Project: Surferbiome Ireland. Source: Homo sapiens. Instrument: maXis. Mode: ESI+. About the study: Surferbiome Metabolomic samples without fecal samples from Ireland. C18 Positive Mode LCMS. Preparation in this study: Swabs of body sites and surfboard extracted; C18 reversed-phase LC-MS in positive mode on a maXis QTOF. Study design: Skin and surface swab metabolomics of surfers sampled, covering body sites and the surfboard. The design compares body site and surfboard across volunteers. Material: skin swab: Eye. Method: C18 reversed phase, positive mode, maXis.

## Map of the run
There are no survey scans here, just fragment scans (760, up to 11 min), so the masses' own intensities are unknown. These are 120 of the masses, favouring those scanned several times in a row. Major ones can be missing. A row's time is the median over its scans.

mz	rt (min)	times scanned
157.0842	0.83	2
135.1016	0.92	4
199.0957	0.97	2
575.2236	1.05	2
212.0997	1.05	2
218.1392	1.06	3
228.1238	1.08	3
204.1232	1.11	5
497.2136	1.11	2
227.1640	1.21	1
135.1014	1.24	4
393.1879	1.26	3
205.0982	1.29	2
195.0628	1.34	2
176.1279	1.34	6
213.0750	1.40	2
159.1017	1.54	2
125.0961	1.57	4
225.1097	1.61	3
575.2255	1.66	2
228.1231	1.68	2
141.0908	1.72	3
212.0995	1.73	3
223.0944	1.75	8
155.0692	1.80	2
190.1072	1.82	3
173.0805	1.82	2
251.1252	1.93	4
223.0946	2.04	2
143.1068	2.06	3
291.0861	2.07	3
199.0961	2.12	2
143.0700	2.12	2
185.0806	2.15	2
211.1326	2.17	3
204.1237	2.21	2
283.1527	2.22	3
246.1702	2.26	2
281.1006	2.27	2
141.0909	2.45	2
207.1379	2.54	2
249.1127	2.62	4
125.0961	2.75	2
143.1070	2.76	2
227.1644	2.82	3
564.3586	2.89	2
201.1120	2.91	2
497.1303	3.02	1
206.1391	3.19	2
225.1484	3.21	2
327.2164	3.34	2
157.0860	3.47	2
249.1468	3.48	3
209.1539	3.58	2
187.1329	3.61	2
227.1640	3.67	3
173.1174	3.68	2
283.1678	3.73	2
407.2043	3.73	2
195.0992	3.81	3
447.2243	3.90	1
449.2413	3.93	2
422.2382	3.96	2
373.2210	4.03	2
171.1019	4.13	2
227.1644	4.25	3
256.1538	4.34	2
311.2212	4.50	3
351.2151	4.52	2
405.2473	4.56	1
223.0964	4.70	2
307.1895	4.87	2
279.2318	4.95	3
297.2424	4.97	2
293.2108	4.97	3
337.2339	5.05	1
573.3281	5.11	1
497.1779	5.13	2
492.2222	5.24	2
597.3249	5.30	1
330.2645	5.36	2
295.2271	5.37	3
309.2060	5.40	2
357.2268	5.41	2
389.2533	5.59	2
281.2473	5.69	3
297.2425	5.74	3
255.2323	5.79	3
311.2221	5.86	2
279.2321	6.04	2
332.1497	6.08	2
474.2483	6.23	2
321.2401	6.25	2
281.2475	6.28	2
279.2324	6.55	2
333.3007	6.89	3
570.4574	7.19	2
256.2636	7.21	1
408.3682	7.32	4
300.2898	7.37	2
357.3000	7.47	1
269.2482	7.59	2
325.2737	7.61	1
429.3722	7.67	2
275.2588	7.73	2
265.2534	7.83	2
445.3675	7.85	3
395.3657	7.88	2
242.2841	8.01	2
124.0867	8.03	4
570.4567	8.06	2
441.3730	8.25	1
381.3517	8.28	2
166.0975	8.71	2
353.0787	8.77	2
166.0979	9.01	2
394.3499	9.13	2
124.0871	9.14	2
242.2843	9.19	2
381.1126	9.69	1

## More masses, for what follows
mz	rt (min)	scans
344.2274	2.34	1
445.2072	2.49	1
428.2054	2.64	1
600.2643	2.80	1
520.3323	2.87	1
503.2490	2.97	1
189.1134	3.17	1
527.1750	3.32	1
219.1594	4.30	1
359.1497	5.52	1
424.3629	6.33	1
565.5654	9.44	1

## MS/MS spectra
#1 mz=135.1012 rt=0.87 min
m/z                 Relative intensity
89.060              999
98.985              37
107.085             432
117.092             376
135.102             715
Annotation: Likely formula C6H14O3 ([M+H]+, ion C6H15O3+).
Candidates for C6H14O3 [M+H]+, with the chance of each: 0.29 2-(2-Ethoxyethoxy)ethanol, CCOCCOCCO; 0.71 other
Peak formulas, by exact mass: 89.060 C4H9O2+ (loss of C2H6O); 117.092 C6H13O2+ (loss of H2O); 135.102 precursor

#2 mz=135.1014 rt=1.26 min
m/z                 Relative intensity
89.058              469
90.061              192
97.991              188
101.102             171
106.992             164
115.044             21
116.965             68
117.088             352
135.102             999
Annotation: Likely formula C6H14O3 ([M+H]+, ion C6H15O3+).

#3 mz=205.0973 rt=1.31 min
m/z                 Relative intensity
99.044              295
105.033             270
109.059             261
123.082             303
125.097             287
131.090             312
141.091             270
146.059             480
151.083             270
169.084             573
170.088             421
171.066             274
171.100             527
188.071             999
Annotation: [M+H]+ of C11H12N2O2; best candidate, uncertain: Tryptophan, NC(Cc1c[nH]c2ccccc12)C(=O)O. Some main peaks are unassigned, so the spectrum may be mixed.

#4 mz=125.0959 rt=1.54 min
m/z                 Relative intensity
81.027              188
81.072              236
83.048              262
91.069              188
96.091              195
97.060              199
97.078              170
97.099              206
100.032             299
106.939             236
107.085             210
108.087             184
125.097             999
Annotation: Likely formula C8H12O ([M+H]+, ion C8H13O+).

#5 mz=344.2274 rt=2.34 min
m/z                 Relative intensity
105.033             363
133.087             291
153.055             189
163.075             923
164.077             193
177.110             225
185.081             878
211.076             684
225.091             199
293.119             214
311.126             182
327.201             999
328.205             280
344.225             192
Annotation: [M+NH4]+ of C14H30O8, probably heptaethylene glycol, OCCOCCOCCOCCOCCOCCOCCO. This scan alone may not settle the call.
Candidates for C14H30O8 [M+NH4]+, with the chance of each: 0.76 heptaethylene glycol, OCCOCCOCCOCCOCCOCCOCCO; 0.24 other
Peak formulas, by exact mass: 105.033 C7H5O+; 133.087 C6H13O3+; 153.055 C8H9O3+; 163.075 C10H11O2+; 185.081 C9H13O4+; 327.201 C14H31O8+ (loss of NH3); 344.225 precursor

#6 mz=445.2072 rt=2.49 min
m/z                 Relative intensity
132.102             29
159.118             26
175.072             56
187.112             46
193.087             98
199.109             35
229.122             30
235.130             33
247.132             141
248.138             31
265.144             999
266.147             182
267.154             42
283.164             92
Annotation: [M+H]+ of C21H32O10; probably dihydrophaseic acid 4-O-glucoside, CC(C=CC1(O)C2(C)COC1(C)CC(OC1OC(CO)C(O)C(O)C1O)C2)=CC(=O)O or a near isomer. This scan alone may not settle the call.
Peak formulas, by exact mass: 187.112 C13H15O+; 247.132 C15H19O3+; 265.144 C15H21O4+

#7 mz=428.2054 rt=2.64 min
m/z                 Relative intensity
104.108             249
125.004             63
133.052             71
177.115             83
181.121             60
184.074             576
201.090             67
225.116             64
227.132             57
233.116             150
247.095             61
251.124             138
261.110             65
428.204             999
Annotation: Probably LPC 9:1;O2, C17H34NO9P, as [M+H]+. This scan alone may not settle the call.
Peak formulas, by exact mass: 104.108 C5H14NO+; 133.052 C8H7NO+•; 177.115 C11H15NO+•; 181.121 C11H17O2+; 184.074 C5H15NO4P+; 201.090 C13H13O2+; 225.116 C15H15NO+•; 233.116 C14H17O3+; 261.110 C8H22O7P+; 428.204 precursor

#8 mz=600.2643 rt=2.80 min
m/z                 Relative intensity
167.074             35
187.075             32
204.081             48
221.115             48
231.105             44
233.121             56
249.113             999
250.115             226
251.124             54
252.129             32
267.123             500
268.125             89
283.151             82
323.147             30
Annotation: Level 3: C28H38O13 | [M+NH4]+ | Lyoniresinol 9'-glucoside or isomer | OC1C(CO)OC(OCC2C(CO)Cc3cc(OC)c(O)c(OC)c3C2c2cc(OC)c(O)c(OC)c2)C(O)C1O The spectrum does not separate it from COc1cc(C2c3c(cc(OC)c(O)c3OC)CC(COC3OC(CO)C(O)C(O)C3O)C2CO)cc(OC)c1O.
Peak formulas, by exact mass: 187.075 C12H11O2+; 204.081 C15H10N+; 249.113 C14H17O4+; 267.123 C14H19O5+

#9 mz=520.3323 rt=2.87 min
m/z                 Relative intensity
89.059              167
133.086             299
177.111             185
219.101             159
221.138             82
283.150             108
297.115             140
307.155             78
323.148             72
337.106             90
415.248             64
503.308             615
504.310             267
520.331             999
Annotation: [M+NH4]+ of C22H46O12, probably undecaethylene glycol, OCCOCCOCCOCCOCCOCCOCCOCCOCCOCCOCCO.
Candidates for C22H46O12 [M+NH4]+, with the chance of each: 0.83 undecaethylene glycol, OCCOCCOCCOCCOCCOCCOCCOCCOCCOCCOCCO; 0.17 other
Peak formulas, by exact mass: 89.059 C4H9O2+; 133.086 C6H13O3+; 177.111 C8H17O4+; 219.101 C13H15O3+; 221.138 C10H21O5+; 503.308 C22H47O12+ (loss of NH3); 520.331 precursor

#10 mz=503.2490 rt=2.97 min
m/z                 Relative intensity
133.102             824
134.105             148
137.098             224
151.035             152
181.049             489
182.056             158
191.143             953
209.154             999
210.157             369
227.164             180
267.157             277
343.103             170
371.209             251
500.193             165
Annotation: Tentatively Eriojaposide A, CC1=CC(=O)CC(C)(C)C1C=CC(C)OC1OC(COC2OCC(O)C(O)C2O)C(O)C(O)C1O or a related isomer (C24H38O11, [M+H]+).
Peak formulas, by exact mass: 133.102 C10H13+; 181.049 C9H9O4+; 191.143 C13H19O+; 209.154 C13H21O2+; 227.164 C13H23O3+; 343.103 C15H19O9+

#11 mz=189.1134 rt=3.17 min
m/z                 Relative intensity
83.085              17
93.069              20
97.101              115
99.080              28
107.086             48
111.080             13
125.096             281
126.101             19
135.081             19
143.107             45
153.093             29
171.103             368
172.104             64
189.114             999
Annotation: [M+H]+, C9H16O4, O=C(O)CCCCCCCC(=O)O, Azelaic acid [level 2].
Peak formulas, by exact mass: 83.085 C6H11+; 93.069 C7H9+; 97.101 C7H13+ (loss of C2H4O4); 107.086 C8H11+; 111.080 C7H11O+ (loss of C2H6O3); 125.096 C8H13O+ (loss of CH2O2 + H2O); 135.081 C9H11O+ (loss of 3 H2O); 143.107 C8H15O2+ (loss of CH2O2); 171.103 C9H15O3+ (loss of H2O); 189.114 precursor

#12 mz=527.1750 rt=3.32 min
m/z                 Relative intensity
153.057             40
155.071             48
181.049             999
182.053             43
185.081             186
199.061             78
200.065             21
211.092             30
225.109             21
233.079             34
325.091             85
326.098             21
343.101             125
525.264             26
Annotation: Tentatively COc1cc(C(=O)OCC2OC(Oc3cc(OC)c(OC)c(OC)c3)C(O)C(O)C2O)cc(OC)c1O or a related isomer (C24H30O13, [M+H]+). Likely class: Tannins.
Candidates for C24H30O13 [M+H]+, with the chance of each: 0.12 COc1cc(C(=O)OCC2OC(Oc3cc(OC)c(OC)c(OC)c3)C(O)C(O)C2O)cc(OC)c1O; 0.04 COc1cc(OC)c(OC2OC(COC(=O)c3cc(OC)c(O)c(OC)c3)C(O)C(O)C2O)c(OC)c1 (in silico); 0.84 other
Peak formulas, by exact mass: 155.071 C8H11O3+; 181.049 C9H9O4+; 185.081 C9H13O4+; 199.061 C9H11O5+; 325.091 C15H17O8+; 343.101 C15H19O9+

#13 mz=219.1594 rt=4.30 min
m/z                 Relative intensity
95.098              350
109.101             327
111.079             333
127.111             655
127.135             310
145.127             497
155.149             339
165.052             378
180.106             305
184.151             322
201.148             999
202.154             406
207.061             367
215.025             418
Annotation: Tentatively the lipid MG 8:0 (C11H22O4, [M+H]+). Some main peaks are unassigned, so the spectrum may be mixed.

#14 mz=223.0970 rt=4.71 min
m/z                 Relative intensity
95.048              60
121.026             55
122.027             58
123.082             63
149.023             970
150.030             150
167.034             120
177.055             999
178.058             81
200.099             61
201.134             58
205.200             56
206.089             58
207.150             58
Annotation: [M+H]+ of C12H14O4, probably Diethyl phthalate, CCOC(=O)c1ccccc1C(=O)OCC. This scan alone may not settle the call.
Candidates for C12H14O4 [M+H]+, with the chance of each: 0.80 Diethyl phthalate, CCOC(=O)c1ccccc1C(=O)OCC; 0.20 other
Peak formulas, by exact mass: 149.023 C8H5O3+ (loss of C4H10O); 167.034 C8H7O4+ (loss of C4H8); 177.055 C10H9O3+ (loss of C2H6O)

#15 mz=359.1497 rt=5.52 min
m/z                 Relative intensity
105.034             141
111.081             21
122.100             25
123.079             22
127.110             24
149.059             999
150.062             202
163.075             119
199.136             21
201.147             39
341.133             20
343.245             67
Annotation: [M+H]+ of C20H22O6, probably Triethylene glycol dibenzoate, O=C(OCCOCCOCCOC(=O)c1ccccc1)c1ccccc1. This scan alone may not settle the call.
Candidates for C20H22O6 [M+H]+, with the chance of each: 0.77 Triethylene glycol dibenzoate, O=C(OCCOCCOCCOC(=O)c1ccccc1)c1ccccc1; 0.23 other
Peak formulas, by exact mass: 105.034 C7H5O+ benzoyl; 149.059 C9H9O2+; 163.075 C10H11O2+

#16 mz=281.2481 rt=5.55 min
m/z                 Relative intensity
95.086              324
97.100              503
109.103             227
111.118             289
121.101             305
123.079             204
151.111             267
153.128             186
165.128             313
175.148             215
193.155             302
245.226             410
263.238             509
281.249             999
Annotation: [M+H]+ of FA 18:2, C18H32O2.

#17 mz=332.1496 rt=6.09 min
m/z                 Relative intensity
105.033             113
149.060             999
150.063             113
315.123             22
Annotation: [M+NH4]+ of C18H18O5; probably Diethylene glycol dibenzoate, O=C(OCCOCCOC(=O)c1ccccc1)c1ccccc1 or a near isomer.
Candidates for C18H18O5 [M+NH4]+, with the chance of each: 0.49 Diethylene glycol dibenzoate, O=C(OCCOCCOC(=O)c1ccccc1)c1ccccc1; 0.51 other
Peak formulas, by exact mass: 105.033 C7H5O+; 149.060 C9H9O2+

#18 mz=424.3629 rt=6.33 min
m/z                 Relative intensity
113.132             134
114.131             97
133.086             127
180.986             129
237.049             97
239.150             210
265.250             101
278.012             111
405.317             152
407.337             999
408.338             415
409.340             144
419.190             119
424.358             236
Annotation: Tentatively Laureth-5, CCCCCCCCCCCCOCCOCCOCCOCCOCCO or a related isomer (C22H46O6, [M+NH4]+). This scan alone may not settle the call.
Peak formulas, by exact mass: 113.132 C8H17+; 239.150 C10H23O6+; 407.337 C22H47O6+ (loss of NH3)

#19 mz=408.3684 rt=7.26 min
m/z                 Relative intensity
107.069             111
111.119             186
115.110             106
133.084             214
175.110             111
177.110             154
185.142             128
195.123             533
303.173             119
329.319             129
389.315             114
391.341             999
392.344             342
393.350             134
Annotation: Likely formula C22H46O5 ([M+NH4]+, ion C22H50NO5+).

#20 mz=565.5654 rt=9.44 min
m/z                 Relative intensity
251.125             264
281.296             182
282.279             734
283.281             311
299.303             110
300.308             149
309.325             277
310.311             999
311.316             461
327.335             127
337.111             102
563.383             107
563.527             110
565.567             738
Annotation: Tentatively N-[2-(hexadecanoylamino)ethyl]octadecanamide, CCCCCCCCCCCCCCCCCC(=O)NCCNC(=O)CCCCCCCCCCCCCCC or a related isomer (C36H72N2O2, [M+H]+). This scan alone may not settle the call.
Peak formulas, by exact mass: 281.296 C18H37N2+; 282.279 C18H36NO+; 309.325 C20H41N2+; 310.311 C20H40NO+; 327.335 C20H43N2O+; 565.567 precursor

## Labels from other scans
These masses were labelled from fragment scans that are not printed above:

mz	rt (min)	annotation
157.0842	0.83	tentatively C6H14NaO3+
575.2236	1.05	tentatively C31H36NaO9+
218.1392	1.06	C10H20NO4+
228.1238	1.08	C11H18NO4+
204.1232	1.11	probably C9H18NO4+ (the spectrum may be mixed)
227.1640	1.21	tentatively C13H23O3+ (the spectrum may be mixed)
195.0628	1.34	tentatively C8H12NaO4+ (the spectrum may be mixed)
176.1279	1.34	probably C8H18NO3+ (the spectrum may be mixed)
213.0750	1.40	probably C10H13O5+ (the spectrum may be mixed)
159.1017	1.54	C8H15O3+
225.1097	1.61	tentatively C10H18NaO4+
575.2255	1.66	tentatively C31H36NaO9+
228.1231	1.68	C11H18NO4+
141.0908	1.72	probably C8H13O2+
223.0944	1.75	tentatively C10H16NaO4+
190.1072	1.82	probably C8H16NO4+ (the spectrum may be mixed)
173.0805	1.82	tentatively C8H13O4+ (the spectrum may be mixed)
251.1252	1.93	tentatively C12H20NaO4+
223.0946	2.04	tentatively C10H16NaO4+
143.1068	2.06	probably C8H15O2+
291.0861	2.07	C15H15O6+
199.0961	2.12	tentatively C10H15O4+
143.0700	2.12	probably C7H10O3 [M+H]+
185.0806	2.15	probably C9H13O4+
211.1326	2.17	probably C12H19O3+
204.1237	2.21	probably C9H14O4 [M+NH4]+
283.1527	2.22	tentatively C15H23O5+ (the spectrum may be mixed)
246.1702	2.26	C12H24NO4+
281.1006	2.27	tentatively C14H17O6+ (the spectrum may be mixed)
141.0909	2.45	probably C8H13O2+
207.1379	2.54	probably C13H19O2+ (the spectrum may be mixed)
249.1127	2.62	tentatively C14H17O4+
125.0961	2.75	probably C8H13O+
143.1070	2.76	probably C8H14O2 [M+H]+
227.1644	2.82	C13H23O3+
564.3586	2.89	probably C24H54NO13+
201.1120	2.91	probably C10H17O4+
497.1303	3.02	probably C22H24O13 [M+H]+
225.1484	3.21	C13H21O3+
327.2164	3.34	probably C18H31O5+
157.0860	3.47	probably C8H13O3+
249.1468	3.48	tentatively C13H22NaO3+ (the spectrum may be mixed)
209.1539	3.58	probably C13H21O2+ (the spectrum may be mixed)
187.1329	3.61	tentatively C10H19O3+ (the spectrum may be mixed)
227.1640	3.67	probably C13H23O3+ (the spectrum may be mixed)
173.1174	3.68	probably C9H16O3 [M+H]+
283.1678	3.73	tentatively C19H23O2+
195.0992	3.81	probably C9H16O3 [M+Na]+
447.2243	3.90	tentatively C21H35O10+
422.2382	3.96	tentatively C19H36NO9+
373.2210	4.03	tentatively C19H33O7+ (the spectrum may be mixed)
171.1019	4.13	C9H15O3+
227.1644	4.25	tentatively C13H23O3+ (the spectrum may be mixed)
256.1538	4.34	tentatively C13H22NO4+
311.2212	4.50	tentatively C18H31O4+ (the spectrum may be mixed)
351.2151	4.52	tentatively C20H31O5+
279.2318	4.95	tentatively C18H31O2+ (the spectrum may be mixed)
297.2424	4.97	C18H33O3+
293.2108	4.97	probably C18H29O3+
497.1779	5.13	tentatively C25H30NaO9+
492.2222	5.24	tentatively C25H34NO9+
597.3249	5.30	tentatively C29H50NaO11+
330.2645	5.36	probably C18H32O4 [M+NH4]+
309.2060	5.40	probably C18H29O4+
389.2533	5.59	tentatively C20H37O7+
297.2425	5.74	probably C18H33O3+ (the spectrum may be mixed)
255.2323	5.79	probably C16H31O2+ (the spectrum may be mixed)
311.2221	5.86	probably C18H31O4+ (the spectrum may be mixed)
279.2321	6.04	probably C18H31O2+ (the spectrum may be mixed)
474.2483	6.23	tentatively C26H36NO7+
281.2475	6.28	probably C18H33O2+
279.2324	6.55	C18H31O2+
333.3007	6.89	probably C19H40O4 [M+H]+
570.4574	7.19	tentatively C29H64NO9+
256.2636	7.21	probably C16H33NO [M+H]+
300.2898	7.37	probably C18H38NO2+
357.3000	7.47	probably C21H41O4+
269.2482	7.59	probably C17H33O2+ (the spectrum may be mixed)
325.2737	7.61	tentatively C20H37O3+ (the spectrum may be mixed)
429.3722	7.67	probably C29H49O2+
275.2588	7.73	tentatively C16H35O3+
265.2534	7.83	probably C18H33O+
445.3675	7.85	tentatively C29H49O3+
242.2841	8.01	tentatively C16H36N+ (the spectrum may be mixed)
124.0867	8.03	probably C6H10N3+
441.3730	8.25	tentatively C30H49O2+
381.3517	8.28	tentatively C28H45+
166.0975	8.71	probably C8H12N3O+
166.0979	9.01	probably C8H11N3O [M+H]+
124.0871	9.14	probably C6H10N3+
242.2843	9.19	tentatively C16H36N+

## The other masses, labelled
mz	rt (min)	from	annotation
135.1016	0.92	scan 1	probably C6H14O3 [M+H]+
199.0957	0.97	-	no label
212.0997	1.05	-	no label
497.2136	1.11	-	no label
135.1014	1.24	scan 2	probably C6H14O3 [M+H]+
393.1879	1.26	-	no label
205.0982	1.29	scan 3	tentatively Tryptophan, C11H12N2O2 [M+H]+ (the spectrum may be mixed)
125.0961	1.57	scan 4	probably C8H12O [M+H]+
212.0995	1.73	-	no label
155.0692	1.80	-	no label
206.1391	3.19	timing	probably [M+NH4]+ of the molecule that gives 189.1134 (putatively Azelaic acid)
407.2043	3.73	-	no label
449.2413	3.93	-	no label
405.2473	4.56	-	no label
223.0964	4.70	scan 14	likely Diethyl phthalate, C12H14O4 [M+H]+, usually a lab contaminant
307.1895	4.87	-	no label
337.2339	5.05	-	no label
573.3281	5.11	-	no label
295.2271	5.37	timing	probably [M+H-H2O]+ of the molecule that gives 330.2645 (C18H32O4)
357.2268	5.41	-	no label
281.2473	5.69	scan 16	likely FA 18:2, C18H32O2 [M+H]+
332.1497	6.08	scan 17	likely Diethylene glycol dibenzoate or an isomer, C18H18O5 [M+NH4]+, usually a lab contaminant
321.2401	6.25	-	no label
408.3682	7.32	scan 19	probably C22H46O5 [M+NH4]+
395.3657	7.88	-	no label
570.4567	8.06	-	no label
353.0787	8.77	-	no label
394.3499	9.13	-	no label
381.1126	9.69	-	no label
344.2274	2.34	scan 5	likely heptaethylene glycol, C14H30O8 [M+NH4]+, usually a lab contaminant
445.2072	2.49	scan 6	likely dihydrophaseic acid 4-O-glucoside or an isomer, C21H32O10 [M+H]+
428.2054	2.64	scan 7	likely LPC 9:1;O2, C17H34NO9P [M+H]+
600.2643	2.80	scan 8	tentatively Lyoniresinol 9'-glucoside or an isomer, C28H38O13 [M+NH4]+
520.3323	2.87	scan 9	likely undecaethylene glycol, C22H46O12 [M+NH4]+, usually a lab contaminant
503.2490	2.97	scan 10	tentatively Eriojaposide A or an isomer, C24H38O11 [M+H]+
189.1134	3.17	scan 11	putatively Azelaic acid, C9H16O4 [M+H]+
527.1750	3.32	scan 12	tentatively COc1cc(C(=O)OCC2OC(Oc3cc(OC)c(OC)c(OC)c3)C(O)C(O)C2O)cc(OC)c1O or an isomer, C24H30O13 [M+H]+
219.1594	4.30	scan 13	tentatively MG 8:0, C11H22O4 [M+H]+ (the spectrum may be mixed)
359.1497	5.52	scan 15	likely Triethylene glycol dibenzoate, C20H22O6 [M+H]+, usually a lab contaminant
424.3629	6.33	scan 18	tentatively Laureth-5 or an isomer, C22H46O6 [M+NH4]+, usually a lab contaminant
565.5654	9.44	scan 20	tentatively N-[2-(hexadecanoylamino)ethyl]octadecanamide or an isomer, C36H72N2O2 [M+H]+, usually a lab contaminant

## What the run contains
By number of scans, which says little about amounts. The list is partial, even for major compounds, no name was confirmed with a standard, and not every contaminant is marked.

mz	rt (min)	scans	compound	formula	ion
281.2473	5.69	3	likely FA 18:2	C18H32O2	[M+H]+
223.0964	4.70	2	likely Diethyl phthalate, usually a lab contaminant	C12H14O4	[M+H]+
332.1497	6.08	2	likely Diethylene glycol dibenzoate or an isomer, usually a lab contaminant	C18H18O5	[M+NH4]+
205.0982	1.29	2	tentatively Tryptophan (the spectrum may be mixed)	C11H12N2O2	[M+H]+
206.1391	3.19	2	putatively Azelaic acid	C9H16O4	probably [M+NH4]+
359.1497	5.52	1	likely Triethylene glycol dibenzoate, usually a lab contaminant	C20H22O6	[M+H]+
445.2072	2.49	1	likely dihydrophaseic acid 4-O-glucoside or an isomer	C21H32O10	[M+H]+
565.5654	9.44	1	tentatively N-[2-(hexadecanoylamino)ethyl]octadecanamide or an isomer, usually a lab contaminant	C36H72N2O2	[M+H]+
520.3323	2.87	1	likely undecaethylene glycol, usually a lab contaminant	C22H46O12	[M+NH4]+
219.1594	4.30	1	tentatively MG 8:0 (the spectrum may be mixed)	C11H22O4	[M+H]+
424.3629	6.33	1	tentatively Laureth-5 or an isomer, usually a lab contaminant	C22H46O6	[M+NH4]+
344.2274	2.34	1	likely heptaethylene glycol, usually a lab contaminant	C14H30O8	[M+NH4]+
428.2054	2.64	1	likely LPC 9:1;O2	C17H34NO9P	[M+H]+
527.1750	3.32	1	tentatively COc1cc(C(=O)OCC2OC(Oc3cc(OC)c(OC)c(OC)c3)C(O)C(O)C2O)cc(OC)c1O or an isomer	C24H30O13	[M+H]+
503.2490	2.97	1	tentatively Eriojaposide A or an isomer	C24H38O11	[M+H]+
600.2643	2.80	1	tentatively Lyoniresinol 9'-glucoside or an isomer	C28H38O13	[M+NH4]+